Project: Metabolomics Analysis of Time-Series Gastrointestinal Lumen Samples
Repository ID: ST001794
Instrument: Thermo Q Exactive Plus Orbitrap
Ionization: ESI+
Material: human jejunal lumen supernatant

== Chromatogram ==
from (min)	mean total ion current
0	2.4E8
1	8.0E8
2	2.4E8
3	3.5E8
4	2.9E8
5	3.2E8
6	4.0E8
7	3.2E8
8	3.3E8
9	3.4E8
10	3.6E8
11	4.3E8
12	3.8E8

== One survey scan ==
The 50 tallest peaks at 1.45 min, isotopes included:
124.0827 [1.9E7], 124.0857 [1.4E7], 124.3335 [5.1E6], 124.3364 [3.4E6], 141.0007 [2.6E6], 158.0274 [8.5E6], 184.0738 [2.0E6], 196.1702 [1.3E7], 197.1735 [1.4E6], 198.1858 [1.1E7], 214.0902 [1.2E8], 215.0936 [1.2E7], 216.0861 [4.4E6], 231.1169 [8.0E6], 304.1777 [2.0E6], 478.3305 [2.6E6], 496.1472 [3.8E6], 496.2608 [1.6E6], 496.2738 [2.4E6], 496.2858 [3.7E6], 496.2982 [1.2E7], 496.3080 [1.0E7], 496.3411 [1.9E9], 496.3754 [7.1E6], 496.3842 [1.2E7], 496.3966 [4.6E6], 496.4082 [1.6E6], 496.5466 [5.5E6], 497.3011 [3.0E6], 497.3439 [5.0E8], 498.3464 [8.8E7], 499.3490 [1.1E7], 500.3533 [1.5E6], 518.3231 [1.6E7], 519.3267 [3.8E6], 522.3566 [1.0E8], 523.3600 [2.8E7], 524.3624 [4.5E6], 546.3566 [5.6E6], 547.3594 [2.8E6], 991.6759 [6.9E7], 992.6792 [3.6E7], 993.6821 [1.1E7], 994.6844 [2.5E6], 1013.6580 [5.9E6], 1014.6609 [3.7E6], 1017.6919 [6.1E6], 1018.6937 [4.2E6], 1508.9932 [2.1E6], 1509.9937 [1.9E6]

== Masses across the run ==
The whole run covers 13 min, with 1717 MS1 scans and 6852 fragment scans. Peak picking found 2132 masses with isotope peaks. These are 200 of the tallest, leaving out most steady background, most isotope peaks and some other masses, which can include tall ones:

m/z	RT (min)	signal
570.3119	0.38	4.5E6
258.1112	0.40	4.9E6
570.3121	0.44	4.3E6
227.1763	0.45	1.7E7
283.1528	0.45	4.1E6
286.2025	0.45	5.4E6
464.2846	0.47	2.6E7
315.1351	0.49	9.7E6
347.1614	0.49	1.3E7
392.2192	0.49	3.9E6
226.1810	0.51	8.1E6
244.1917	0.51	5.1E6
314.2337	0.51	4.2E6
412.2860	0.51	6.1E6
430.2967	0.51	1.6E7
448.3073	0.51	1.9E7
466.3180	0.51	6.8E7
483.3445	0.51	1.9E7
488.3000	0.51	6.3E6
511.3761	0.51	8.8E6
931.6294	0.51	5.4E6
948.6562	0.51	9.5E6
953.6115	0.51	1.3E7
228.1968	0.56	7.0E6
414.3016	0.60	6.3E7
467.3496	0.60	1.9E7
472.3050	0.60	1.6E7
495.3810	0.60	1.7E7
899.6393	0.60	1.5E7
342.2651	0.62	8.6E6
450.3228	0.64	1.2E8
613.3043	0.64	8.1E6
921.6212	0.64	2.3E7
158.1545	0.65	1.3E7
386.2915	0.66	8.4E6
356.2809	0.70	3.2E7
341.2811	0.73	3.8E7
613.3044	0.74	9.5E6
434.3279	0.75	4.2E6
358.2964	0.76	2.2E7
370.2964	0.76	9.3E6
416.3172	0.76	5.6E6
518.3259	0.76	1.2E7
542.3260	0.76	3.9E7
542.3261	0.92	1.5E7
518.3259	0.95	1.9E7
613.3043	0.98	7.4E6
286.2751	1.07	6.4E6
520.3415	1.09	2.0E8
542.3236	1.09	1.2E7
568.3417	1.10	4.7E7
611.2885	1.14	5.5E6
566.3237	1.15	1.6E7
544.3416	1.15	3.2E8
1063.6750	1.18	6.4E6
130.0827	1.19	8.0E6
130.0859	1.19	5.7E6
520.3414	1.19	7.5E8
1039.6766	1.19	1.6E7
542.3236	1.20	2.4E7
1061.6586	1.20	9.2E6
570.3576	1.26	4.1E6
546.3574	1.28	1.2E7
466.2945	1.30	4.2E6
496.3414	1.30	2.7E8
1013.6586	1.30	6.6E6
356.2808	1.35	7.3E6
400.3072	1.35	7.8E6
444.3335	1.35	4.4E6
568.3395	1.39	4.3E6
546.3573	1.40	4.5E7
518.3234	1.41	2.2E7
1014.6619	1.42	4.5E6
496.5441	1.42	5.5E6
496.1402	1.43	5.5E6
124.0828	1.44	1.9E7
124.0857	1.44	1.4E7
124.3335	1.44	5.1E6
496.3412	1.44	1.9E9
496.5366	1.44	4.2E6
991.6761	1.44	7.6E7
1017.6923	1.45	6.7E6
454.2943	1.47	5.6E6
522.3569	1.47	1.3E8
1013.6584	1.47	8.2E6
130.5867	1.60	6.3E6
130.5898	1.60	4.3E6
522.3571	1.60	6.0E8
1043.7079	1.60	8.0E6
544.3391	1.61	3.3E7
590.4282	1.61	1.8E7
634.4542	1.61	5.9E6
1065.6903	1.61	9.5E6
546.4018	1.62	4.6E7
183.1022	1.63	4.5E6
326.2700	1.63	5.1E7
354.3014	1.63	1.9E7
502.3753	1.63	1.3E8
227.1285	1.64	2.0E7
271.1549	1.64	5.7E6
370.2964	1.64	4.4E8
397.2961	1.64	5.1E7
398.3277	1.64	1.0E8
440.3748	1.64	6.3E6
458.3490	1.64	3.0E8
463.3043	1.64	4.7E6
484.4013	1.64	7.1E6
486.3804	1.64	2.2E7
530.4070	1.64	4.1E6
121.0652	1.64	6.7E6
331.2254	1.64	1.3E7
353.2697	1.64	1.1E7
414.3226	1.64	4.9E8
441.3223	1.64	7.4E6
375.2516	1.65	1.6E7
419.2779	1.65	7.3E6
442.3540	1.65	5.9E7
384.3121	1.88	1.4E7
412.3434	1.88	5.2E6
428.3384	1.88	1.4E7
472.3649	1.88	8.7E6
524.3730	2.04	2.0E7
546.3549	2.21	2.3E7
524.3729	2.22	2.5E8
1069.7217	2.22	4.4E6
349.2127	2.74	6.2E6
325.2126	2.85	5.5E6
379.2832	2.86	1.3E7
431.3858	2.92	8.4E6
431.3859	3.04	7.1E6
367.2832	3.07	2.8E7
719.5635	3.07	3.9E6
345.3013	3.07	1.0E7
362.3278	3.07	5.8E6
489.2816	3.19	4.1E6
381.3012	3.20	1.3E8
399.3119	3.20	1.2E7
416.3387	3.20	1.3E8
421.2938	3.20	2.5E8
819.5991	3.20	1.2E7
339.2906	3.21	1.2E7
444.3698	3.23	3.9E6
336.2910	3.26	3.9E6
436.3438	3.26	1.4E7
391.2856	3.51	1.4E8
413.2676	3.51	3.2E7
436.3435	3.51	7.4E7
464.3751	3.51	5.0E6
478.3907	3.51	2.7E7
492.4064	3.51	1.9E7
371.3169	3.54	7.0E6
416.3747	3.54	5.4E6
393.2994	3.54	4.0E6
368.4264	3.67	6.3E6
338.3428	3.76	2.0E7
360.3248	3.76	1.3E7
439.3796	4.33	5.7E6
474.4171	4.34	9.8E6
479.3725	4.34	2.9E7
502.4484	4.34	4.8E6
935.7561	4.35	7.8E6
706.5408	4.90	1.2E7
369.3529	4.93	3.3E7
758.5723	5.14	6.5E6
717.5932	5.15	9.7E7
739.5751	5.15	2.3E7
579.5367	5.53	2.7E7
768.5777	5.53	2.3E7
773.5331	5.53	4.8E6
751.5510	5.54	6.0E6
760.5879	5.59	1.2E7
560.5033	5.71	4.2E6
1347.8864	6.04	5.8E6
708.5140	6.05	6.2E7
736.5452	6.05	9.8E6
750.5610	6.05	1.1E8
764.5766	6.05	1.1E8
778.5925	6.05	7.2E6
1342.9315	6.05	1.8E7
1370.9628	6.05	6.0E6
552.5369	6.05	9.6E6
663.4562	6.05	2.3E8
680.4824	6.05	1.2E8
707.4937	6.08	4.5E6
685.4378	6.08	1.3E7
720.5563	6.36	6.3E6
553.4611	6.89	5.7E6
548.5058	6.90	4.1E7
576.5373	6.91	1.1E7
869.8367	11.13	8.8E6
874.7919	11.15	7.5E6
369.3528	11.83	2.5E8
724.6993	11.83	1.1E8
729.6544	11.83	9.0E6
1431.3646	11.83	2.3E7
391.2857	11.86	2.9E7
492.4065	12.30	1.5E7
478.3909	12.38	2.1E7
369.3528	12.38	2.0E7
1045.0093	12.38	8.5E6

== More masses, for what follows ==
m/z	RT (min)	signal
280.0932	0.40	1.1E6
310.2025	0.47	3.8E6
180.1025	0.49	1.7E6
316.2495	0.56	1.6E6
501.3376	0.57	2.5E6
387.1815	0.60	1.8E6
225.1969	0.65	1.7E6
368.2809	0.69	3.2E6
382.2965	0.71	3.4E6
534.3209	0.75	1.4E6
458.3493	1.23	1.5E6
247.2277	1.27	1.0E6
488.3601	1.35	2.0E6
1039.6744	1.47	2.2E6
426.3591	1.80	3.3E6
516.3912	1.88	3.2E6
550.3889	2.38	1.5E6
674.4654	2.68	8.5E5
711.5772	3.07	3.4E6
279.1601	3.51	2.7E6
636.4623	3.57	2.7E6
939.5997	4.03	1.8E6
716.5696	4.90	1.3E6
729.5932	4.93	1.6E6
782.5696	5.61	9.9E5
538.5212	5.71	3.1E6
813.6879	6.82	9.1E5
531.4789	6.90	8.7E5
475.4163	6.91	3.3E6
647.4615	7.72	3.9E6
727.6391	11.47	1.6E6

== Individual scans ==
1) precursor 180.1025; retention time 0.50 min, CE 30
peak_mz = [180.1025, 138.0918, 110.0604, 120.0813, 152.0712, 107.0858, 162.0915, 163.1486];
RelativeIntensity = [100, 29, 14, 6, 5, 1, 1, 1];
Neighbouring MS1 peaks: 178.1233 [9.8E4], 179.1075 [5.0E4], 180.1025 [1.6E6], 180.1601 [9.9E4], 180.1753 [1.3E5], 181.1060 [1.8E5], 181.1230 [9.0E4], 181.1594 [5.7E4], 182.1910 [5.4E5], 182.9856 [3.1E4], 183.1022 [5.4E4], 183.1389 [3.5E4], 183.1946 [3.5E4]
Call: Likely phenacetin, CCOc1ccc(NC(C)=O)cc1 (C10H13NO2, [M+H]+).
Peaks: 110.0604 = C6H8NO+ (loss of C4H6O); 120.0813 = C8H10N+ (loss of C2H4O2); 138.0918 = C8H12NO+ (loss of C2H2O); 152.0712 = C8H10NO2+ (loss of C2H4); 180.1025 = C10H14NO2+ precursor
Candidates for C10H13NO2 [M+H]+, with the chance of each: phenacetin, CCOc1ccc(NC(C)=O)cc1: 74%; none of these: 26%

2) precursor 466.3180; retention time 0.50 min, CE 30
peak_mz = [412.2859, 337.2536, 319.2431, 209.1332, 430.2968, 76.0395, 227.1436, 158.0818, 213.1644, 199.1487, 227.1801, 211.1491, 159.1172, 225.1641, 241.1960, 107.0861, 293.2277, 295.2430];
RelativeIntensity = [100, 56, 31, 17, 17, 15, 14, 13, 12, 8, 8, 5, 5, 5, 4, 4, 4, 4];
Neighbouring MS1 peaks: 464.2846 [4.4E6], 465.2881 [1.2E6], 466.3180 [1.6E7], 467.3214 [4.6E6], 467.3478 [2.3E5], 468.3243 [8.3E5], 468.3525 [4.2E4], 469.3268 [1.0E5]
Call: Level 2: glycocholic acid | C26H43NO6 | [M+H]+ | CC(CCC(=O)NCC(=O)O)C1CCC2C3C(O)CC4CC(O)CCC4(C)C3CC(O)C12C. Compound class: Lipids and lipid-like molecules / Steroids and steroid derivatives.
Peaks: 76.0395 = C2H6NO2+; 107.0861 = C8H11+; 158.0818 = C7H12NO3+; 159.1172 = C12H15+; 199.1487 = C15H19+; 209.1332 = C16H17+; 211.1491 = C16H19+; 213.1644 = C16H21+; 225.1641 = C17H21+; 227.1436 = C16H19O+; 227.1801 = C17H23+; 241.1960 = C18H25+; 319.2431 = C24H31+; 337.2536 = C24H33O+; 412.2859 = C26H38NO3+ (loss of 3 H2O); 430.2968 = C26H40NO4+ (loss of 2 H2O)

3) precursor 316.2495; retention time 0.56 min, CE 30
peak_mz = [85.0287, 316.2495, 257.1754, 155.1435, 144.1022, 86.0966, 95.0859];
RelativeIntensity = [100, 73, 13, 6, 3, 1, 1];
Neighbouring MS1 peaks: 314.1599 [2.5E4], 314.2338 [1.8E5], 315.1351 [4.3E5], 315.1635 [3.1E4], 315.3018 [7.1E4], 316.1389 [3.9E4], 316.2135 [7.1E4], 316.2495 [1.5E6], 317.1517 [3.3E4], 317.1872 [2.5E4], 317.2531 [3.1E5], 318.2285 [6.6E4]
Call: [M+H]+ of CAR 10:0, C17H33NO4 (rule-based lipid annotation).
Peaks: 85.0287 = C4H5O2+; 155.1435 = C10H19O+; 257.1754 = C14H25O4+ (loss of C3H9N); 316.2495 = C17H34NO4+ precursor

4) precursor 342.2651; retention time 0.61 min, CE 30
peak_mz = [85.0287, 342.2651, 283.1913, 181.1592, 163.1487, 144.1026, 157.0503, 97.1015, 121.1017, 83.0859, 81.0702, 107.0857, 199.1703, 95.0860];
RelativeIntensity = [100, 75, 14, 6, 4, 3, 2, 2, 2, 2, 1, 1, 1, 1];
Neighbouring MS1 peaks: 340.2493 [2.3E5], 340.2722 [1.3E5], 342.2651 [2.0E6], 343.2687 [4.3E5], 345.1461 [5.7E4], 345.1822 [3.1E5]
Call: [M+H]+ of CAR 12:1, C19H35NO4 (rule-based lipid annotation). Double-bond position and branching are not determined.
Peaks: 85.0287 = C4H5O2+; 163.1487 = C12H19+; 181.1592 = C12H21O+; 283.1913 = C16H27O4+ (loss of C3H9N); 342.2651 = C19H36NO4+ precursor

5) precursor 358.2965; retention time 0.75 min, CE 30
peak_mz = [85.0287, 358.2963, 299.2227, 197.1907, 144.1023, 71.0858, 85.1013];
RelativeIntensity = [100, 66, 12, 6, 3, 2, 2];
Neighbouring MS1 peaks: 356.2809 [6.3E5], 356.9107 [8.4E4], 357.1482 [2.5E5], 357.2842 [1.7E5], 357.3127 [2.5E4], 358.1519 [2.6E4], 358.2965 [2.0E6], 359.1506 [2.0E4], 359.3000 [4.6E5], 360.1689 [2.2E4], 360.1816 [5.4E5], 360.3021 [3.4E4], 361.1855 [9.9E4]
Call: acylcarnitine; CAR 13:0; C20H39NO4; [M+H]+.
Peaks: 85.0287 = C4H5O2+; 197.1907 = C13H25O+; 299.2227 = C17H31O4+ (loss of C3H9N); 358.2963 = C20H40NO4+ precursor

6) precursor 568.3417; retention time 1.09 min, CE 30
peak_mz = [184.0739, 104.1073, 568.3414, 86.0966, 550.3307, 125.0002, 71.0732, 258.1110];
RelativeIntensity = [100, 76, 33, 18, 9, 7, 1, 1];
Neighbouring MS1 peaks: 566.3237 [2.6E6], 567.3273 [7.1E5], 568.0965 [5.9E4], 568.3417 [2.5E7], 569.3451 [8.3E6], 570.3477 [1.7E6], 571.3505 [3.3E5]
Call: lysophosphatidylcholine; LPC 22:6; C30H50NO7P; [M+H]+.
Peaks: 86.0966 = C5H12N+; 104.1073 = C5H14NO+; 125.0002 = C2H6O4P+; 184.0739 = C5H15NO4P+; 550.3307 = C30H49NO6P+ (loss of H2O); 568.3414 = C30H51NO7P+ precursor

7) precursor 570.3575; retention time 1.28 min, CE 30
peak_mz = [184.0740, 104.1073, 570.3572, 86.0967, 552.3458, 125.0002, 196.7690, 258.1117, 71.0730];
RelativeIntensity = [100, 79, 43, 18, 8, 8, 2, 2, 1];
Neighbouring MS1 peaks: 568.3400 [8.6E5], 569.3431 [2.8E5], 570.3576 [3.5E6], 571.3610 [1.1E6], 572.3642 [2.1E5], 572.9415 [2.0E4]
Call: lysophosphatidylcholine; LPC 22:5; C30H52NO7P; [M+H]+.
Peaks: 86.0967 = C5H12N+; 104.1073 = C5H14NO+; 125.0002 = C2H6O4P+; 184.0740 = C5H15NO4P+; 552.3458 = C30H51NO6P+ (loss of H2O); 570.3572 = C30H53NO7P+ precursor

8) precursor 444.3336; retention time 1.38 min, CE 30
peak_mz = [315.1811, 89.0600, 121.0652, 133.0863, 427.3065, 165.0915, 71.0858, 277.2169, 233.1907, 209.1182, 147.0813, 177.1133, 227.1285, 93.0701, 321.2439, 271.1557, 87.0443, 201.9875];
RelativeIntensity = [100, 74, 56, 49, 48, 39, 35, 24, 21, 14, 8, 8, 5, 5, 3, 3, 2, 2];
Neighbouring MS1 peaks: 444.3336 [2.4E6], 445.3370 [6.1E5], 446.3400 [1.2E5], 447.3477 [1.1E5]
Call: Likely CC(C)(C)CC(C)(C)c1ccc(OCCOCCOCCOCCOCCO)cc1 (C24H42O6, [M+NH4]+). Likely class: Benzene and substituted derivatives.
Peaks: 71.0858 = C5H11+; 93.0701 = C7H9+; 121.0652 = C8H9O+; 147.0813 = C10H11O+; 165.0915 = C10H13O2+; 209.1182 = C12H17O3+; 227.1285 = C12H19O4+; 233.1907 = C16H25O+; 315.1811 = C16H27O6+; 427.3065 = C24H43O6+ (loss of NH3)
Candidates for C24H42O6 [M+NH4]+, with the chance of each: CC(C)(C)CC(C)(C)c1ccc(OCCOCCOCCOCCOCCO)cc1: 76%; none of these: 24%

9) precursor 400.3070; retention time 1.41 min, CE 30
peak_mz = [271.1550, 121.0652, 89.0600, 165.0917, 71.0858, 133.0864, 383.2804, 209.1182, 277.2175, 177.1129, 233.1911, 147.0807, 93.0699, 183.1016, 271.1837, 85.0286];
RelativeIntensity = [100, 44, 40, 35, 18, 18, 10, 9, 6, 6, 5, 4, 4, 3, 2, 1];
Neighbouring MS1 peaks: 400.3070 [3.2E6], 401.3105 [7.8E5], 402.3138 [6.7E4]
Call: Likely Triton X-45(n=4), CC(C)(C)CC(C)(C)c1ccc(OCCOCCOCCOCCO)cc1 (C22H38O5, [M+NH4]+). Likely class: Benzene and substituted derivatives.
Peaks: 71.0858 = C5H11+; 121.0652 = C8H9O+; 147.0807 = C10H11O+; 165.0917 = C10H13O2+; 209.1182 = C12H17O3+; 271.1550 = C14H23O5+; 383.2804 = C22H39O5+ (loss of NH3)
Candidates for C22H38O5 [M+NH4]+, with the chance of each: Triton X-45(n=4), CC(C)(C)CC(C)(C)c1ccc(OCCOCCOCCOCCO)cc1: 79%; none of these: 21%

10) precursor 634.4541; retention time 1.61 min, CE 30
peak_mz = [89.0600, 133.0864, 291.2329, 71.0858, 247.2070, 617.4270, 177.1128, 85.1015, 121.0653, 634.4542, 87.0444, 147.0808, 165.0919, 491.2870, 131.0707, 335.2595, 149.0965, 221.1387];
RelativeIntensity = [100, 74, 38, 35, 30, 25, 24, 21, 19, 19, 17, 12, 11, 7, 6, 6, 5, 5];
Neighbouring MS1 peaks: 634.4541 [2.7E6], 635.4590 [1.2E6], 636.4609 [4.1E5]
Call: Neutral formula C33H60O10 ([M+NH4]+); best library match Nonoxynol-9, SMILES CCCCCCCCCc1ccc(OCCOCCOCCOCCOCCOCCOCCOCCOCCO)cc1. Class: Phenol ethers.
Peaks: 71.0858 = C5H11+; 85.1015 = C6H13+; 87.0444 = C4H7O2+; 89.0600 = C4H9O2+; 121.0653 = C8H9O+; 131.0707 = C6H11O3+; 133.0864 = C6H13O3+; 147.0808 = C10H11O+; 149.0965 = C10H13O+; 165.0919 = C10H13O2+; 177.1128 = C8H17O4+; 221.1387 = C10H21O5+; 247.2070 = C17H27O+; 291.2329 = C19H31O2+; 335.2595 = C21H35O3+; 491.2870 = C24H43O10+; 617.4270 = C33H61O10+ (loss of NH3); 634.4542 = C33H64NO10+ precursor

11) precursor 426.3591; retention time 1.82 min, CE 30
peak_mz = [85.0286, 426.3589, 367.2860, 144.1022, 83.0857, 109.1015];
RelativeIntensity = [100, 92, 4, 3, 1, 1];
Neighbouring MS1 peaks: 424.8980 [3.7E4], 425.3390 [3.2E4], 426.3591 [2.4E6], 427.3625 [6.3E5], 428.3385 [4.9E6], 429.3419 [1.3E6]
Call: CAR 18:1, C25H47NO4, [M+H]+; acylcarnitine by its class-specific fragments. Double-bond position and branching are not determined.
Peaks: 85.0286 = C4H5O2+; 367.2860 = C22H39O4+ (loss of C3H9N); 426.3589 = C25H48NO4+ precursor

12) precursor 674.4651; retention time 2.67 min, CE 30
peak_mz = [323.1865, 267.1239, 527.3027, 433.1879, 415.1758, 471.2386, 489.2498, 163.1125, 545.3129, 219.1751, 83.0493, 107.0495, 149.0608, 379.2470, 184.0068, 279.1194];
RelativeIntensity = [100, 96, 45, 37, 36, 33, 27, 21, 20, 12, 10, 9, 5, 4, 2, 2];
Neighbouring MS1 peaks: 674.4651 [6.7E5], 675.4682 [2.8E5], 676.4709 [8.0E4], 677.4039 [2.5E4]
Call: Likely CC(C)(C)c1cc(CCC(=O)OCC(CO)(CO)COC(=O)CCc2cc(C(C)(C)C)c(O)c(C(C)(C)C)c2)cc(C(C)(C)C)c1O (C39H60O8, [M+NH4]+). Likely class: Benzene and substituted derivatives.
Peaks: 83.0493 = C5H7O+; 107.0495 = C7H7O+ hydroxybenzyl; 149.0608 = C9H9O2+; 163.1125 = C11H15O+; 219.1751 = C15H23O+; 267.1239 = C14H19O5+; 323.1865 = C18H27O5+; 433.1879 = C23H29O8+; 489.2498 = C27H37O8+; 545.3129 = C31H45O8+
Candidates for C39H60O8 [M+NH4]+, with the chance of each: CC(C)(C)c1cc(CCC(=O)OCC(CO)(CO)COC(=O)CCc2cc(C(C)(C)C)c(O)c(C(C)(C)C)c2)cc(C(C)(C)C)c1O: 77%; none of these: 23%

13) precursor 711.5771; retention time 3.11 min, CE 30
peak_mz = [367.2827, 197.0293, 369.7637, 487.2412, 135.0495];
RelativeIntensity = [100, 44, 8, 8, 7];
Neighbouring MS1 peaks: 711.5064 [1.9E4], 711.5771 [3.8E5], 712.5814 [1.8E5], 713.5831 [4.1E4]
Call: Tentatively the lipid MG 17:0 (C20H40O4, [2M+Na]+). This ion alone may not settle the call.
Peaks: 197.0293 = C5H9O8+; 367.2827 = C20H40NaO4+

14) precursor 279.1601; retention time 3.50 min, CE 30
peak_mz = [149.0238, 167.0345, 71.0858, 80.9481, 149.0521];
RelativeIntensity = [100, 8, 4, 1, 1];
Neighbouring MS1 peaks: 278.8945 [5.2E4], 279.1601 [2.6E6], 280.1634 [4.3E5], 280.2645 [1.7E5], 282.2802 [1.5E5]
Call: Tentatively MEHP, CCCCC(CC)COC(=O)c1ccccc1C(=O)O (C16H22O4, [M+H]+). Likely class: Benzene and substituted derivatives.
Peaks: 71.0858 = C5H11+; 149.0238 = C8H5O3+; 167.0345 = C8H7O4+
Candidates for C16H22O4 [M+H]+, with the chance of each: MEHP, CCCCC(CC)COC(=O)c1ccccc1C(=O)O: 66%; Octyl hydrogen phthalate, CCCCCCCCOC(=O)c1ccccc1C(=O)O: 4%; none of these: 30%

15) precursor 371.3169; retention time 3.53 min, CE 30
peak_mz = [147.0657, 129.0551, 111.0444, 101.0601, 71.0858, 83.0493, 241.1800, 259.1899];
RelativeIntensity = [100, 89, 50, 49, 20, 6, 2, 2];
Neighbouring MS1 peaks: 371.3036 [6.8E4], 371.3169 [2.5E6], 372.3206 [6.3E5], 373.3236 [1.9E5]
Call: [M+H]+ of Di(2-ethylhexyl) adipate (C22H42O4); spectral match. CCCCC(CC)COC(=O)CCCCC(=O)OCC(CC)CCCC. Class: Lipids and lipid-like molecules > Fatty Acyls.
Peaks: 71.0858 = C5H11+; 101.0601 = C5H9O2+; 111.0444 = C6H7O2+; 129.0551 = C6H9O3+; 147.0657 = C6H11O4+; 241.1800 = C14H25O3+

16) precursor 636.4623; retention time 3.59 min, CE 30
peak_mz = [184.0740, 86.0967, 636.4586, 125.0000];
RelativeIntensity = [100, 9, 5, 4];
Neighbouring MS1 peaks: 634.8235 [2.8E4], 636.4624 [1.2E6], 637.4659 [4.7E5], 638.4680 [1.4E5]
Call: Lipid PC 25:0 (C33H66NO8P, [M+H]+); chains and positions are not fixed.
Peaks: 86.0967 = C5H12N+; 125.0000 = C2H6O4P+; 184.0740 = C5H15NO4P+; 636.4586 = C33H67NO8P+ precursor

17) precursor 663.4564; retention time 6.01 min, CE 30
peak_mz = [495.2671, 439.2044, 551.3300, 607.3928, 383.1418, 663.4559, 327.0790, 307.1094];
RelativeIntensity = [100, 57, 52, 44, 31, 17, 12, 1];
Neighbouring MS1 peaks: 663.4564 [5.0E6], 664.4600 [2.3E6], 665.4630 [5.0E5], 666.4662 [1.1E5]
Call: Putatively Tris(2,4-di-tert-butylphenyl)phosphate (C42H63O4P, [M+H]+): CC(C)(C)c1ccc(OP(=O)(Oc2ccc(C(C)(C)C)cc2C(C)(C)C)Oc2ccc(C(C)(C)C)cc2C(C)(C)C)c(C(C)(C)C)c1. Compound class: Organic acids and derivatives > Organic phosphoric acids and derivatives.
Peaks: 383.1418 = C22H24O4P+; 439.2044 = C26H32O4P+; 495.2671 = C30H40O4P+; 551.3300 = C34H48O4P+; 607.3928 = C38H56O4P+ (loss of C4H8); 663.4559 = C42H64O4P+ precursor

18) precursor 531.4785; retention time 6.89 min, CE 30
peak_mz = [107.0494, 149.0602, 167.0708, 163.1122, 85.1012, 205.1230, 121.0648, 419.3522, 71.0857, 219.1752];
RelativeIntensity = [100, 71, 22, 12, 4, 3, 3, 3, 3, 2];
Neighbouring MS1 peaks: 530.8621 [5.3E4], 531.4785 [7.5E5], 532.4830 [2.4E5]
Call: [M+H]+ of C35H62O3; probably Irganox 1076, CCCCCCCCCCCCCCCCCCOC(=O)CCc1cc(C(C)(C)C)c(O)c(C(C)(C)C)c1 or a near isomer. Likely class: Fatty Acyls.
Peaks: 85.1012 = C6H13+; 107.0494 = C7H7O+; 149.0602 = C9H9O2+; 163.1122 = C11H15O+; 167.0708 = C9H11O3+

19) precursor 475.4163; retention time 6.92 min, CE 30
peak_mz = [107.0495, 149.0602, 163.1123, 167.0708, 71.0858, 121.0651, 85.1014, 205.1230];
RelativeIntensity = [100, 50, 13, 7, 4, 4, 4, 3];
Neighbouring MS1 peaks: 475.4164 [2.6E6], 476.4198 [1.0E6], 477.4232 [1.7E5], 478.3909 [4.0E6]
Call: [M+H]+ of C31H54O3; probably octadecyl 3-(3-tert-butyl-4-hydroxyphenyl)propanoate, CCCCCCCCCCCCCCCCCCOC(=O)CCc1ccc(O)c(C(C)(C)C)c1 or a near isomer. Likely class: Fatty Acyls.
Peaks: 107.0495 = C7H7O+; 149.0602 = C9H9O2+; 163.1123 = C11H15O+; 167.0708 = C9H11O3+

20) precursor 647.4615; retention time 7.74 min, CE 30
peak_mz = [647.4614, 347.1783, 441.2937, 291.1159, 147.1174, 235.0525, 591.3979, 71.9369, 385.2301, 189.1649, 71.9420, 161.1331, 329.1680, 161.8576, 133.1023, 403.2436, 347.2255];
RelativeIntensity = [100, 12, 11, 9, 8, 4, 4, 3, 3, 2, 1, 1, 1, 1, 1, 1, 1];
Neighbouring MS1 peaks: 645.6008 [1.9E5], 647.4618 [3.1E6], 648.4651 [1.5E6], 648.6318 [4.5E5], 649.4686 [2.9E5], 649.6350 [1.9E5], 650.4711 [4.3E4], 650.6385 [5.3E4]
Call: Tentatively Irgafos 168, CC(C)(C)c1ccc(OP(Oc2ccc(C(C)(C)C)cc2C(C)(C)C)Oc2ccc(C(C)(C)C)cc2C(C)(C)C)c(C(C)(C)C)c1 (C42H63O3P, [M+H]+). Likely class: Benzene and substituted derivatives.
Peaks: 133.1023 = C10H13+; 147.1174 = C11H15+; 161.1331 = C12H17+; 189.1649 = C14H21+; 235.0525 = C12H12O3P+; 291.1159 = C16H20O3P+; 347.1783 = C20H28O3P+; 591.3979 = C38H56O3P+ (loss of C4H8); 647.4614 = C42H64O3P+ precursor
Candidates for C42H63O3P [M+H]+, with the chance of each: Irgafos 168, CC(C)(C)c1ccc(OP(Oc2ccc(C(C)(C)C)cc2C(C)(C)C)Oc2ccc(C(C)(C)C)cc2C(C)(C)C)c(C(C)(C)C)c1: 62%; tris(3,5-ditert-butylphenyl) phosphite, CC(C)(C)c1cc(OP(Oc2cc(C(C)(C)C)cc(C(C)(C)C)c2)Oc2cc(C(C)(C)C)cc(C(C)(C)C)c2)cc(C(C)(C)C)c1: 4%; none of these: 34%

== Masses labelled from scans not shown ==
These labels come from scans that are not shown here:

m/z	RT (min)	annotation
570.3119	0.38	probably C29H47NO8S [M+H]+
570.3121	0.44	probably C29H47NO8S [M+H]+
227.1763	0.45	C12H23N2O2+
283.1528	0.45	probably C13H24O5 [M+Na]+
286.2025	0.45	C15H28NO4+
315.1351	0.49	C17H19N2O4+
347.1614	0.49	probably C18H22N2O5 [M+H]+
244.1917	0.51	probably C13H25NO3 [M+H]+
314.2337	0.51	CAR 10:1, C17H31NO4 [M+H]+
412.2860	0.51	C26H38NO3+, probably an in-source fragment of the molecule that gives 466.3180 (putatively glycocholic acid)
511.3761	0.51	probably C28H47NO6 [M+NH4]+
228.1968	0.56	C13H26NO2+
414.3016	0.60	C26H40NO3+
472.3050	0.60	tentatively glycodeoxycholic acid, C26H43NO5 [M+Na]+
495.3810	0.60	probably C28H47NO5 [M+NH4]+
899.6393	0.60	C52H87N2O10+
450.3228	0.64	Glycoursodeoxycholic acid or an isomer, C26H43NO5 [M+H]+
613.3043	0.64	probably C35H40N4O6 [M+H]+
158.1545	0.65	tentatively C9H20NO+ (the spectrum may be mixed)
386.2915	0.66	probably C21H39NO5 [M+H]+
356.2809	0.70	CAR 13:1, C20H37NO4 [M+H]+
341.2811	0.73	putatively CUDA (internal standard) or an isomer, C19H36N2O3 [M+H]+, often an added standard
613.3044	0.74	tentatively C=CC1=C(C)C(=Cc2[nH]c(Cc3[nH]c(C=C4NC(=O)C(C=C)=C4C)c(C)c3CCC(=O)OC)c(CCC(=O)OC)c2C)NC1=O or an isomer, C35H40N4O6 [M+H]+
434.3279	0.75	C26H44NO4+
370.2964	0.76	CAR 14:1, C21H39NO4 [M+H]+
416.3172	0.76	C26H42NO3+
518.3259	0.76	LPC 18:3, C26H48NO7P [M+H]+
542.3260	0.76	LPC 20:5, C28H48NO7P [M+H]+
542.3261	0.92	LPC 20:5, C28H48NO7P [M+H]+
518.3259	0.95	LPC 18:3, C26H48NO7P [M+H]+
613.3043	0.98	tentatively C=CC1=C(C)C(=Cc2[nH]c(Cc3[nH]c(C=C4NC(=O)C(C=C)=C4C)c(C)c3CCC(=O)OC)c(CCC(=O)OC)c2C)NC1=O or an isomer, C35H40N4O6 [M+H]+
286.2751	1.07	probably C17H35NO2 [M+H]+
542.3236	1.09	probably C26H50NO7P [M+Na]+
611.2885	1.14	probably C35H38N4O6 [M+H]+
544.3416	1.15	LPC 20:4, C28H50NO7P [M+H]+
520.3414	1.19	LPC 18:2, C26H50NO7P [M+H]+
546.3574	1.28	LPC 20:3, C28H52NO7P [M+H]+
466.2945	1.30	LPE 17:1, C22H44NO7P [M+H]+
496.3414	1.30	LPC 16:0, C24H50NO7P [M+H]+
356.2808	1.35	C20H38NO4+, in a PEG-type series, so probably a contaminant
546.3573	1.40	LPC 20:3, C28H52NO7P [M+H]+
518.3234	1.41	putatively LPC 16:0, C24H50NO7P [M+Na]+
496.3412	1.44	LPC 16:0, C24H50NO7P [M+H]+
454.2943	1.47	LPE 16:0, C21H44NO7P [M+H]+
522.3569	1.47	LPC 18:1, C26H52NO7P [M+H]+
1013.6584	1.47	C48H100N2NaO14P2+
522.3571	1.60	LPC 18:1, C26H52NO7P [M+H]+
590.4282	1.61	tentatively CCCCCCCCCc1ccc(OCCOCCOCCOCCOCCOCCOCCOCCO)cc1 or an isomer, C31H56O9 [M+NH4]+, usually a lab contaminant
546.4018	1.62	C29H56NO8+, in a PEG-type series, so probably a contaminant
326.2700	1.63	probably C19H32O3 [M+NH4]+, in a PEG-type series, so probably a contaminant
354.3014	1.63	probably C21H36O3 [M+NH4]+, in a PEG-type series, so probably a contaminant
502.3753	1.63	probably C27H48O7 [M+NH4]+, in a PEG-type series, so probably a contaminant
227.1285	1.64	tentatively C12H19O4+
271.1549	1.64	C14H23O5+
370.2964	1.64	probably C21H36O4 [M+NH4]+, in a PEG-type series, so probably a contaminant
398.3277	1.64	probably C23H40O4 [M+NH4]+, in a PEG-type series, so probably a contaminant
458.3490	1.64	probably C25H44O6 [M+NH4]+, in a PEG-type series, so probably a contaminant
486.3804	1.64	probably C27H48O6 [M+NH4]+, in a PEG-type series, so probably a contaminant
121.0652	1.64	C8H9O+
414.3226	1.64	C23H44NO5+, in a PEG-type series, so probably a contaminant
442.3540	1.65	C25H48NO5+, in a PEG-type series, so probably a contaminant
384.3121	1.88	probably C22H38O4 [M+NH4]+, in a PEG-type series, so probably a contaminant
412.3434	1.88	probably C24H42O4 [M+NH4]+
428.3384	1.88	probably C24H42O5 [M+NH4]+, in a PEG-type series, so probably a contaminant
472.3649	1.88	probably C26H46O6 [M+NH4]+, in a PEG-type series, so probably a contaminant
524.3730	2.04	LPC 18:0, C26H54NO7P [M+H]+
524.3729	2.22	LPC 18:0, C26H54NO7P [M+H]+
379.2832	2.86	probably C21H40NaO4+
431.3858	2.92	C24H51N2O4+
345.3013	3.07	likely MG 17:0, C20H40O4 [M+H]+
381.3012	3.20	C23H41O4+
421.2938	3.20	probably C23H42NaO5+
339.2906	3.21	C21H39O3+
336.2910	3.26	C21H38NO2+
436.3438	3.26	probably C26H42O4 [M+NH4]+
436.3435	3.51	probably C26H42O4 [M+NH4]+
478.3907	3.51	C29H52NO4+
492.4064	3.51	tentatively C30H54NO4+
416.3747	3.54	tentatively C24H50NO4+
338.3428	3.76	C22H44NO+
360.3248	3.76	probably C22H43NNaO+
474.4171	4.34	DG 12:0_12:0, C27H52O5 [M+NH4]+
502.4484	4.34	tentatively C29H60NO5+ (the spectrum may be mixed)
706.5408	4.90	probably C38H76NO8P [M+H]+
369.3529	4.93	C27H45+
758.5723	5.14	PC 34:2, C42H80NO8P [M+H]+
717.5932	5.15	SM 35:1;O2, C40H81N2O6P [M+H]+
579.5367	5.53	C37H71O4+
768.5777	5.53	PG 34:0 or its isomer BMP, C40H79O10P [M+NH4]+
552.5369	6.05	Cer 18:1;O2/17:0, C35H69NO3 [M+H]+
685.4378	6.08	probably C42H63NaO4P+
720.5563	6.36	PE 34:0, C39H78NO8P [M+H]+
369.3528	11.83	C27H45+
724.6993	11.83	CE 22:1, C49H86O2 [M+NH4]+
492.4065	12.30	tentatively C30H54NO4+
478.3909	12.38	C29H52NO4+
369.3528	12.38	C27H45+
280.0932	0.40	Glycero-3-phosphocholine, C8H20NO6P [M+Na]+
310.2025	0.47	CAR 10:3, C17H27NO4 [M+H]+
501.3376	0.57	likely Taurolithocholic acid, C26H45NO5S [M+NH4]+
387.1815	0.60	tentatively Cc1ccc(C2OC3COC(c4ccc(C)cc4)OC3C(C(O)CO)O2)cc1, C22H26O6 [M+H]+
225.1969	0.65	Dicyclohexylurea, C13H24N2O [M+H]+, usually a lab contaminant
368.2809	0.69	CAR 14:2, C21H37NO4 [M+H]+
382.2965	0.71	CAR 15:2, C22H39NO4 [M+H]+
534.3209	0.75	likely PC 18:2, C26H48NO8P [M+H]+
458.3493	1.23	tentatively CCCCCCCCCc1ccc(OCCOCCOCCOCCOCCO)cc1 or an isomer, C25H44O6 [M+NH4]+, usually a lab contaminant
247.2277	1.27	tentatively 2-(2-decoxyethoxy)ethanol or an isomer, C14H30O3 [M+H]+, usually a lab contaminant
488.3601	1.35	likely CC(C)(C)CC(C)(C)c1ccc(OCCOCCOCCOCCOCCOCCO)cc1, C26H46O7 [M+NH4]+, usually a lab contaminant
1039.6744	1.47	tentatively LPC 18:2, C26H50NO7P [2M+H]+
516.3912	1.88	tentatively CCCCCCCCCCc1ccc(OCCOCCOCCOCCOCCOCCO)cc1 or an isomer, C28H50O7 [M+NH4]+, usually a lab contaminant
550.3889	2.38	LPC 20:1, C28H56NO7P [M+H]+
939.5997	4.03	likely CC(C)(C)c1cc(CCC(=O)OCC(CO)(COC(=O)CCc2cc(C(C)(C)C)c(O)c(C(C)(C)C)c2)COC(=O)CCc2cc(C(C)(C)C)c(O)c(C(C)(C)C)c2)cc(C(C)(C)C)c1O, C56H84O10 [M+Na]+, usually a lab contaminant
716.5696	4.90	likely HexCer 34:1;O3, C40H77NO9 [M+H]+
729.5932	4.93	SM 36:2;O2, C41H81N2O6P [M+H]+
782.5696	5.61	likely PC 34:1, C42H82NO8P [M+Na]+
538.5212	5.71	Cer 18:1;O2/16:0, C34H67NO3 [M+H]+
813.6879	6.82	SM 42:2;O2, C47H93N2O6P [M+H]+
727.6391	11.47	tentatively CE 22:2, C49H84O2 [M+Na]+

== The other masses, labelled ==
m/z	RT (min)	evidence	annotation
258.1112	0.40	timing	probably [M+H]+ of the molecule that gives 280.0932 (Glycero-3-phosphocholine)
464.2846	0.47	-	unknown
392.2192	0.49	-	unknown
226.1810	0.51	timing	probably [M+H-H2O]+ of the molecule that gives 244.1917 (C13H25NO3)
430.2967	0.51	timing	probably [M+H-2H2O]+ of the molecule that gives 466.3180 (putatively glycocholic acid)
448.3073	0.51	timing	probably [M+H-H2O]+ of the molecule that gives 466.3180 (putatively glycocholic acid)
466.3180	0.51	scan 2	putatively glycocholic acid, C26H43NO6 [M+H]+
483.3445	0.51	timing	probably [M+NH4]+ of the molecule that gives 466.3180 (putatively glycocholic acid)
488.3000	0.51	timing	probably [M+Na]+ of the molecule that gives 466.3180 (putatively glycocholic acid)
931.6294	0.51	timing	probably [2M+H]+ of the molecule that gives 466.3180 (putatively glycocholic acid)
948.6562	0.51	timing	probably [2M+NH4]+ of the molecule that gives 466.3180 (putatively glycocholic acid)
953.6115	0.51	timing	probably [2M+Na]+ of the molecule that gives 466.3180 (putatively glycocholic acid)
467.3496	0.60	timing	probably [M+NH4]+ of the molecule that gives 472.3050 (tentatively glycodeoxycholic acid)
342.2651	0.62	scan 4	CAR 12:1, C19H35NO4 [M+H]+
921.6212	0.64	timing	probably [2M+Na]+ of the molecule that gives 450.3228 (Glycoursodeoxycholic acid or an isomer)
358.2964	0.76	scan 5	CAR 13:0, C20H39NO4 [M+H]+
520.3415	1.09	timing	probably [M+H]+ of the molecule that gives 542.3236 (C26H50NO7P)
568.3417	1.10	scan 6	LPC 22:6, C30H50NO7P [M+H]+
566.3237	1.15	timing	probably [M+Na]+ of the molecule that gives 544.3416 (LPC 20:4)
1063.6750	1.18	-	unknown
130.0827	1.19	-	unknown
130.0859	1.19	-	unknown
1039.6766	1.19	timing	probably [2M+H]+ of the molecule that gives 520.3414 (LPC 18:2)
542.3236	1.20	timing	probably [M+Na]+ of the molecule that gives 520.3414 (LPC 18:2)
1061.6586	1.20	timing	probably [2M+Na]+ of the molecule that gives 520.3414 (LPC 18:2)
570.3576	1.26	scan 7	LPC 22:5, C30H52NO7P [M+H]+
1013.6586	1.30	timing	probably [2M+Na]+ of the molecule that gives 496.3414 (LPC 16:0)
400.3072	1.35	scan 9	likely Triton X-45(n=4), C22H38O5 [M+NH4]+, usually a lab contaminant
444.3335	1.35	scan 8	likely CC(C)(C)CC(C)(C)c1ccc(OCCOCCOCCOCCOCCO)cc1, C24H42O6 [M+NH4]+, usually a lab contaminant
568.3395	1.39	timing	probably [M+Na]+ of the molecule that gives 546.3573 (LPC 20:3)
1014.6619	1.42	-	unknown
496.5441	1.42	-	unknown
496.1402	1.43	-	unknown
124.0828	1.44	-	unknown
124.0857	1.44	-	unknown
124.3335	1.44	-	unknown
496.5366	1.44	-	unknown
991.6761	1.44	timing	probably [2M+H]+ of the molecule that gives 496.3412 (LPC 16:0)
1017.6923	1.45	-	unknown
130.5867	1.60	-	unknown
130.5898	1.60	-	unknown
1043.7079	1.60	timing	probably [2M+H]+ of the molecule that gives 522.3571 (LPC 18:1)
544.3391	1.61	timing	probably [M+Na]+ of the molecule that gives 522.3571 (LPC 18:1)
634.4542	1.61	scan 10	putatively Nonoxynol-9, C33H60O10 [M+NH4]+, usually a lab contaminant
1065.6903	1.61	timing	probably [2M+Na]+ of the molecule that gives 522.3571 (LPC 18:1)
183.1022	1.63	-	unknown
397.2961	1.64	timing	probably [M+H]+ of the molecule that gives 414.3226 (C23H40O5), in a PEG-type series, so probably a contaminant
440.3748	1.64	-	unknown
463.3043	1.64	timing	probably [M+Na]+ of the molecule that gives 458.3490 (C25H44O6), in a PEG-type series, so probably a contaminant
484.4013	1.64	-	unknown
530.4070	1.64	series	probably a PEG-type polymer or detergent, in a series 44.026 Da apart in neutral mass
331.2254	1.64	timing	probably [M+Na]+ of the molecule that gives 326.2700 (C19H32O3), in a PEG-type series, so probably a contaminant
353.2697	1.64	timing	probably [M+H]+ of the molecule that gives 370.2964 (C21H36O4), in a PEG-type series, so probably a contaminant
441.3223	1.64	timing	probably [M+H]+ of the molecule that gives 458.3490 (C25H44O6), in a PEG-type series, so probably a contaminant
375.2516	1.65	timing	probably [M+Na]+ of the molecule that gives 370.2964 (C21H36O4), in a PEG-type series, so probably a contaminant
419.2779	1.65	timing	probably [M+Na]+ of the molecule that gives 414.3226 (C23H40O5), in a PEG-type series, so probably a contaminant
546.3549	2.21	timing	probably [M+Na]+ of the molecule that gives 524.3729 (LPC 18:0)
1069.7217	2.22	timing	probably [2M+Na]+ of the molecule that gives 524.3729 (LPC 18:0)
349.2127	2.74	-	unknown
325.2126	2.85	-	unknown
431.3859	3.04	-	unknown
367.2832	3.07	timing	probably [M+Na]+ of the molecule that gives 345.3013 (likely MG 17:0)
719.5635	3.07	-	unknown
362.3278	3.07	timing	probably [M+NH4]+ of the molecule that gives 345.3013 (likely MG 17:0)
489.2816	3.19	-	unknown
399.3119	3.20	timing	probably [M+H]+ of the molecule that gives 421.2938 (C23H42O5)
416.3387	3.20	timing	probably [M+NH4]+ of the molecule that gives 421.2938 (C23H42O5)
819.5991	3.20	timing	probably [2M+Na]+ of the molecule that gives 421.2938 (C23H42O5)
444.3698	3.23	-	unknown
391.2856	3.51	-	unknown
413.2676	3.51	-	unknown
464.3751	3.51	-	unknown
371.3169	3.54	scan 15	putatively Di(2-ethylhexyl) adipate, C22H42O4 [M+H]+, usually a lab contaminant
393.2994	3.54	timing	probably [M+Na]+ of the molecule that gives 371.3169 (putatively Di(2-ethylhexyl) adipate), usually a lab contaminant
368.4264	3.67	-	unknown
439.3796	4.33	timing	probably [M+H-H2O]+ of the molecule that gives 474.4171 (DG 12:0_12:0)
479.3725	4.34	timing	probably [M+Na]+ of the molecule that gives 474.4171 (DG 12:0_12:0)
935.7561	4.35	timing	probably [2M+Na]+ of the molecule that gives 474.4171 (DG 12:0_12:0)
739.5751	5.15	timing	probably [M+Na]+ of the molecule that gives 717.5932 (SM 35:1;O2)
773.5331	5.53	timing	probably [M+Na]+ of the molecule that gives 768.5777 (PG 34:0 or its isomer BMP)
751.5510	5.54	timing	probably [M+H]+ of the molecule that gives 768.5777 (PG 34:0 or its isomer BMP)
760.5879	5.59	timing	probably [M+H]+ of the molecule that gives 782.5696 (likely PC 34:1)
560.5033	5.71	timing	probably [M+Na]+ of the molecule that gives 538.5212 (Cer 18:1;O2/16:0)
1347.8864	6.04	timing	probably [2M+Na]+ of the molecule that gives 663.4562 (putatively Tris(2,4-di-tert-butylphenyl)phosphate), usually a lab contaminant
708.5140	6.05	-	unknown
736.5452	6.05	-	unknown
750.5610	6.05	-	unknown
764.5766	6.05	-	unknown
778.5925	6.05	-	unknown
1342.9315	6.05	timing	probably [2M+NH4]+ of the molecule that gives 663.4562 (putatively Tris(2,4-di-tert-butylphenyl)phosphate), usually a lab contaminant
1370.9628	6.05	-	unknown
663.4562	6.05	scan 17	putatively Tris(2,4-di-tert-butylphenyl)phosphate, C42H63O4P [M+H]+, usually a lab contaminant
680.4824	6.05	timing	probably [M+NH4]+ of the molecule that gives 663.4562 (putatively Tris(2,4-di-tert-butylphenyl)phosphate), usually a lab contaminant
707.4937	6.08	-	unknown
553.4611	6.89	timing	probably [M+Na]+ of the molecule that gives 531.4789 (likely Irganox 1076 or an isomer), usually a lab contaminant
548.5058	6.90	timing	probably [M+NH4]+ of the molecule that gives 531.4789 (likely Irganox 1076 or an isomer), usually a lab contaminant
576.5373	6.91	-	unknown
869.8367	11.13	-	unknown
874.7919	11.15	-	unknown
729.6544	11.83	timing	probably [M+Na]+ of the molecule that gives 724.6993 (CE 22:1)
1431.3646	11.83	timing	probably [2M+NH4]+ of the molecule that gives 724.6993 (CE 22:1)
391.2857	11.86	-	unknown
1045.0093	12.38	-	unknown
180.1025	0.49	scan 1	likely phenacetin, C10H13NO2 [M+H]+
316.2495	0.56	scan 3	CAR 10:0, C17H33NO4 [M+H]+
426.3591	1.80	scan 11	CAR 18:1, C25H47NO4 [M+H]+
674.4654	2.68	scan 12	likely CC(C)(C)c1cc(CCC(=O)OCC(CO)(CO)COC(=O)CCc2cc(C(C)(C)C)c(O)c(C(C)(C)C)c2)cc(C(C)(C)C)c1O, C39H60O8 [M+NH4]+, usually a lab contaminant
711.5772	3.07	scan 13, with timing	probably [2M+Na]+ of the molecule that gives 345.3013 (likely MG 17:0)
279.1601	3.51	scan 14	tentatively MEHP, C16H22O4 [M+H]+, usually a lab contaminant
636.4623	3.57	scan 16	PC 25:0, C33H66NO8P [M+H]+
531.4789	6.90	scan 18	likely Irganox 1076 or an isomer, C35H62O3 [M+H]+, usually a lab contaminant
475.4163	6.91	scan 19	likely octadecyl 3-(3-tert-butyl-4-hydroxyphenyl)propanoate or an isomer, C31H54O3 [M+H]+, usually a lab contaminant
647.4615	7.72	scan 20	tentatively Irgafos 168, C42H63O3P [M+H]+, usually a lab contaminant

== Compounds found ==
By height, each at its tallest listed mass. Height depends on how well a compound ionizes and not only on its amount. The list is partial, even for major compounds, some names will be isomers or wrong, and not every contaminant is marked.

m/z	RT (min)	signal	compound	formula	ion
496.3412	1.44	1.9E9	LPC 16:0	C24H50NO7P	[M+H]+
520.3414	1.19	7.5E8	LPC 18:2	C26H50NO7P	[M+H]+
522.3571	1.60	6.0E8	LPC 18:1	C26H52NO7P	[M+H]+
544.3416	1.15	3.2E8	LPC 20:4	C28H50NO7P	[M+H]+
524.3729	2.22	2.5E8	LPC 18:0	C26H54NO7P	[M+H]+
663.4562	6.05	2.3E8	putatively Tris(2,4-di-tert-butylphenyl)phosphate, usually a lab contaminant	C42H63O4P	[M+H]+
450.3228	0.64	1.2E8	Glycoursodeoxycholic acid or an isomer	C26H43NO5	[M+H]+
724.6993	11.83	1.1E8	CE 22:1	C49H86O2	[M+NH4]+
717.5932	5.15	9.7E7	SM 35:1;O2	C40H81N2O6P	[M+H]+
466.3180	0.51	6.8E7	putatively glycocholic acid	C26H43NO6	[M+H]+
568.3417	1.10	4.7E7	LPC 22:6	C30H50NO7P	[M+H]+
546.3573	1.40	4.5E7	LPC 20:3	C28H52NO7P	[M+H]+
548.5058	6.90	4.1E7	likely Irganox 1076 or an isomer, usually a lab contaminant	C35H62O3	probably [M+NH4]+
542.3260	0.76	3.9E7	LPC 20:5	C28H48NO7P	[M+H]+
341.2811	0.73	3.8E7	putatively CUDA (internal standard) or an isomer, often an added standard	C19H36N2O3	[M+H]+
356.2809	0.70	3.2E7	CAR 13:1	C20H37NO4	[M+H]+
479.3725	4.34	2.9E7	DG 12:0_12:0	C27H52O5	probably [M+Na]+
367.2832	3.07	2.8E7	likely MG 17:0	C20H40O4	probably [M+Na]+
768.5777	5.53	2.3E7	PG 34:0 or its isomer BMP	C40H79O10P	[M+NH4]+
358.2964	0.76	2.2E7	CAR 13:0	C20H39NO4	[M+H]+
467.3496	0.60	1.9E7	tentatively glycodeoxycholic acid	C26H43NO5	probably [M+NH4]+
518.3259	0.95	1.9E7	LPC 18:3	C26H48NO7P	[M+H]+
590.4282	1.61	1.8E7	tentatively CCCCCCCCCc1ccc(OCCOCCOCCOCCOCCOCCOCCOCCO)cc1 or an isomer, usually a lab contaminant	C31H56O9	[M+NH4]+
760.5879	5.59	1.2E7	likely PC 34:1	C42H82NO8P	probably [M+H]+
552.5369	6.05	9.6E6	Cer 18:1;O2/17:0	C35H69NO3	[M+H]+
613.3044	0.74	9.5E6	tentatively C=CC1=C(C)C(=Cc2[nH]c(Cc3[nH]c(C=C4NC(=O)C(C=C)=C4C)c(C)c3CCC(=O)OC)c(CCC(=O)OC)c2C)NC1=O or an isomer	C35H40N4O6	[M+H]+
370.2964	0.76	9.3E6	CAR 14:1	C21H39NO4	[M+H]+
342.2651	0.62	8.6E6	CAR 12:1	C19H35NO4	[M+H]+
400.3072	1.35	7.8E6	likely Triton X-45(n=4), usually a lab contaminant	C22H38O5	[M+NH4]+
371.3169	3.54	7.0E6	putatively Di(2-ethylhexyl) adipate, usually a lab contaminant	C22H42O4	[M+H]+
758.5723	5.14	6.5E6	PC 34:2	C42H80NO8P	[M+H]+
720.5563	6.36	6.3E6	PE 34:0	C39H78NO8P	[M+H]+
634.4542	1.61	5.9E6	putatively Nonoxynol-9, usually a lab contaminant	C33H60O10	[M+NH4]+
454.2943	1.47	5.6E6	LPE 16:0	C21H44NO7P	[M+H]+
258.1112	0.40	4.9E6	Glycero-3-phosphocholine	C8H20NO6P	probably [M+H]+
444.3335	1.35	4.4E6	likely CC(C)(C)CC(C)(C)c1ccc(OCCOCCOCCOCCOCCO)cc1, usually a lab contaminant	C24H42O6	[M+NH4]+
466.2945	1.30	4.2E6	LPE 17:1	C22H44NO7P	[M+H]+
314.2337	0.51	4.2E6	CAR 10:1	C17H31NO4	[M+H]+
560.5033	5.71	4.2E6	Cer 18:1;O2/16:0	C34H67NO3	probably [M+Na]+
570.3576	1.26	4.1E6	LPC 22:5	C30H52NO7P	[M+H]+
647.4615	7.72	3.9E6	tentatively Irgafos 168, usually a lab contaminant	C42H63O3P	[M+H]+
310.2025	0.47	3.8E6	CAR 10:3	C17H27NO4	[M+H]+
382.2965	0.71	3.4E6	CAR 15:2	C22H39NO4	[M+H]+
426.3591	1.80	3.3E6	CAR 18:1	C25H47NO4	[M+H]+
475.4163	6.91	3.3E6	likely octadecyl 3-(3-tert-butyl-4-hydroxyphenyl)propanoate or an isomer, usually a lab contaminant	C31H54O3	[M+H]+
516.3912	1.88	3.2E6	tentatively CCCCCCCCCCc1ccc(OCCOCCOCCOCCOCCOCCO)cc1 or an isomer, usually a lab contaminant	C28H50O7	[M+NH4]+
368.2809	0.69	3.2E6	CAR 14:2	C21H37NO4	[M+H]+
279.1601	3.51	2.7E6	tentatively MEHP, usually a lab contaminant	C16H22O4	[M+H]+
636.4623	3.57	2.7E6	PC 25:0	C33H66NO8P	[M+H]+
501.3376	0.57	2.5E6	likely Taurolithocholic acid	C26H45NO5S	[M+NH4]+
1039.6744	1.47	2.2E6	tentatively LPC 18:2	C26H50NO7P	[2M+H]+
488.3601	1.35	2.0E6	likely CC(C)(C)CC(C)(C)c1ccc(OCCOCCOCCOCCOCCOCCO)cc1, usually a lab contaminant	C26H46O7	[M+NH4]+
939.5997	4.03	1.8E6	likely CC(C)(C)c1cc(CCC(=O)OCC(CO)(COC(=O)CCc2cc(C(C)(C)C)c(O)c(C(C)(C)C)c2)COC(=O)CCc2cc(C(C)(C)C)c(O)c(C(C)(C)C)c2)cc(C(C)(C)C)c1O, usually a lab contaminant	C56H84O10	[M+Na]+
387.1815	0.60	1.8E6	tentatively Cc1ccc(C2OC3COC(c4ccc(C)cc4)OC3C(C(O)CO)O2)cc1	C22H26O6	[M+H]+
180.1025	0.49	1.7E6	likely phenacetin	C10H13NO2	[M+H]+
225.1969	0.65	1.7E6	Dicyclohexylurea, usually a lab contaminant	C13H24N2O	[M+H]+
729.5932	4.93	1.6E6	SM 36:2;O2	C41H81N2O6P	[M+H]+
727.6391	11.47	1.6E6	tentatively CE 22:2	C49H84O2	[M+Na]+
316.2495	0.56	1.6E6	CAR 10:0	C17H33NO4	[M+H]+
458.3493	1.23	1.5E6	tentatively CCCCCCCCCc1ccc(OCCOCCOCCOCCOCCO)cc1 or an isomer, usually a lab contaminant	C25H44O6	[M+NH4]+
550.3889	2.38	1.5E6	LPC 20:1	C28H56NO7P	[M+H]+
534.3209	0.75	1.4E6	likely PC 18:2	C26H48NO8P	[M+H]+
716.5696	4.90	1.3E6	likely HexCer 34:1;O3	C40H77NO9	[M+H]+
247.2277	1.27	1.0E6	tentatively 2-(2-decoxyethoxy)ethanol or an isomer, usually a lab contaminant	C14H30O3	[M+H]+
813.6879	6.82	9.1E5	SM 42:2;O2	C47H93N2O6P	[M+H]+
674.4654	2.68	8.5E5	likely CC(C)(C)c1cc(CCC(=O)OCC(CO)(CO)COC(=O)CCc2cc(C(C)(C)C)c(O)c(C(C)(C)C)c2)cc(C(C)(C)C)c1O, usually a lab contaminant	C39H60O8	[M+NH4]+

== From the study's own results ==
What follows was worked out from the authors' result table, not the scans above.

## Lipids in human jejunal lumen contents over an 8-hour sampling period (reversed-phase, positive mode)

Jejunal lumen fluid from one human volunteer was sampled about every 30 minutes for 8 hours, with meals and acetaminophen intake recorded. Lipids were extracted by biphasic liquid-liquid extraction and separated on a charged-surface hybrid reversed-phase column before positive-mode tandem mass spectrometry. Bile supplies phosphatidylcholine and cholesterol to the small intestine, where pancreatic phospholipase A2 cleaves phosphatidylcholine into lysophosphatidylcholine.

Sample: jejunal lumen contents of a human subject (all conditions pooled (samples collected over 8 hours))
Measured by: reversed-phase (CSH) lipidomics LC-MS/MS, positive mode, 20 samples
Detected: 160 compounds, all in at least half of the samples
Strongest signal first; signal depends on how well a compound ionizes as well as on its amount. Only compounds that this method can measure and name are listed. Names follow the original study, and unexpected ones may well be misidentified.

LPC 16:0
LPC 18:0
LPC 18:1
LPC 18:2
PC 34:2
LPC 16:1  found in 18 of 20
PC 32:0
CAR 18:1  found in 18 of 20
Cholesterol
PC 36:4  found in 18 of 20
CAR 13:0
PC 38:6  found in 17 of 20
PC 36:3  found in 18 of 20
PC 34:1
PC 32:1  found in 18 of 20
LPC 15:0  found in 18 of 20
LPC 20:4  found in 18 of 20
LPE 18:0
LPC 18:3  found in 18 of 20
HexCer 18:1;O2/16:0;O
CAR 13:1
LPC 14:0  found in 19 of 20
PC 36:2  found in 19 of 20
CAR 18:2  found in 18 of 20
PC 16:0_18:3  found in 19 of 20
DG 36:2
CAR 9:0
CAR 16:0  found in 17 of 20
CAR 14:2
CAR 16:1  found in 18 of 20
LPE 18:1
LPC 20:3  found in 18 of 20
CAR 15:2
PC 36:1  found in 19 of 20
CAR 10:1
CAR 11:1  found in 19 of 20
SM 34:1;O2
LPC 17:1  found in 18 of 20
DG 36:3  found in 15 of 20
CAR 14:0  found in 18 of 20
CAR 12:0
PC 36:5  found in 16 of 20
LPC 20:1  found in 19 of 20
PC 38:4  found in 15 of 20
CAR 16:3  found in 19 of 20
CAR 16:4  found in 17 of 20
LPC 20:2  found in 18 of 20
CAR 18:0  found in 18 of 20
CAR 10:0
LPC 20:0  found in 18 of 20
PC 35:2  found in 16 of 20
PC 18:2_18:2  found in 17 of 20
CAR 18:3  found in 17 of 20
PC 35:1  found in 17 of 20
SM 34:0;O2  found in 19 of 20
LPC O-16:0
PC 34:0
PC 33:0  found in 17 of 20
CE 18:2  found in 19 of 20
PC 32:3  found in 17 of 20
PC 31:0  found in 17 of 20
CAR 16:2  found in 18 of 20
Cer 18:0;O2/16:0
PC 40:6  found in 14 of 20
PC 40:7  found in 14 of 20
Cer 40:1;O2  found in 18 of 20
DG 18:0_18:0
DG 34:1  found in 13 of 20
LPE 17:0
LPC 19:0
HexCer 18:1;O2/24:0;O  found in 18 of 20
SPB 18:0;O2
Cer 42:1;O2  found in 18 of 20
Cer 16:1;O2/16:0  found in 18 of 20
LPC 16:2  found in 17 of 20
SM 33:1;O2  found in 19 of 20
CAR 8:1
LacCer 18:1;O2/16:0  found in 16 of 20
PC 32:2  found in 13 of 20
NAGly 18:1/24:4  found in 14 of 20
DG 16:0_18:0
CE 18:1  found in 17 of 20
LPC 22:5  found in 18 of 20
Cer 41:1;O2  found in 17 of 20
Cer 38:1;O2  found in 18 of 20
DG 36:4  found in 10 of 20
SM 40:1;O2  found in 16 of 20
PC 33:2  found in 11 of 20
LPC 22:6  found in 15 of 20
TG 18:0_18:1_18:2
HexCer 18:0;O3/24:0;(2OH)  found in 17 of 20
HexCer 18:1;O2/22:0;O  found in 15 of 20
SM 32:1;O2  found in 17 of 20
PC 35:3  found in 14 of 20
PC P-38:4 or PC O-38:5  found in 16 of 20
PC 38:5  found in 11 of 20
Cer 17:1;O2/16:0  found in 18 of 20
LPC O-18:0  found in 16 of 20
PC 38:2  found in 16 of 20
DG 34:2  found in 14 of 20
SM 42:1;O2  found in 16 of 20
DG 38:5  found in 10 of 20
CE 20:4  found in 16 of 20
GlcCer 42:1;O2  found in 16 of 20
TG 16:0_18:0_18:2
CE 18:3  found in 12 of 20
SM 36:2;O2  found in 13 of 20
Cer 18:1;O2/18:1  found in 15 of 20
PC O-32:0  found in 15 of 20
NAGly 18:2/24:4  found in 14 of 20
SM 42:2;2O  found in 13 of 20
HexCer 18:1;O3/24:0;(2OH)  found in 12 of 20
HexCer 18:0;O3/16:0;(2OH)  found in 18 of 20
SM 38:1;O2  found in 15 of 20
DG 38:6  found in 10 of 20
DG 18:0_18:1  found in 10 of 20
SHexCer 18:1;O2/16:0;O  found in 14 of 20
CAR 20:1  found in 16 of 20
SM 41:1;O2  found in 15 of 20
DG 16:0_16:0
HexCer 20:1;O2/24:0;O  found in 14 of 20
LPC O-18:1  found in 16 of 20
HexCer 18:0;O3/22:0;(2OH)  found in 13 of 20
TG 52:3
PC 38:7  found in 10 of 20
PC 28:0  found in 15 of 20
TG 18:0_18:1_18:3  found in 17 of 20
TG 16:0_16:0_18:1
SM 34:2;O2  found in 13 of 20
TG 16:0_18:0_18:1  found in 19 of 20
LPC 12:0  found in 13 of 20
TG 16:0_16:0_18:0  found in 19 of 20
TG 18:1_18:2_18:2  found in 18 of 20
SHexCer 18:1;O2/24:0;O  found in 13 of 20
DG 30:1  found in 12 of 20
TG 18:1_18:1_18:2  found in 15 of 20
CE 22:6  found in 12 of 20
TG 16:0_16:0_18:2  found in 19 of 20
TG 16:0_18:1_18:2  found in 16 of 20
HexCer 18:0;O3/23:0;(2OH)  found in 12 of 20
DGDG 18:2_18:2  found in 10 of 20
DG 33:0  found in 16 of 20
TG 16:1_18:1_18:2  found in 14 of 20
SM 36:0;O2  found in 12 of 20
LacCer 18:1;O2/24:1  found in 15 of 20
SM 39:1;O2  found in 13 of 20
TG 14:0_18:1_18:1  found in 16 of 20
DG 33:1  found in 11 of 20
TG 17:1_18:1_18:2  found in 19 of 20
TG 16:0_18:2_20:0  found in 15 of 20
TG 18:1_18:2_18:3  found in 10 of 20
SM 36:1;O2  found in 12 of 20
TG 48:2  found in 16 of 20
TG 44:0  found in 15 of 20
PC P-38:5 or PC O-38:6  found in 14 of 20
TG 14:0_16:0_18:1  found in 19 of 20
TG 49:1  found in 17 of 20
TG 18:0_18:2_18:3  found in 11 of 20
DG 26:0  found in 11 of 20
TG 46:1  found in 12 of 20

Lysophosphatidylcholines dominate, with LPC 16:0 alone at about two-thirds of the summed signal, followed by phosphatidylcholines such as PC 34:2, a pattern consistent with digestion of biliary phospholipid. Acylcarnitines of many chain lengths and cholesterol are also prominent, while triglycerides rank low in this mode.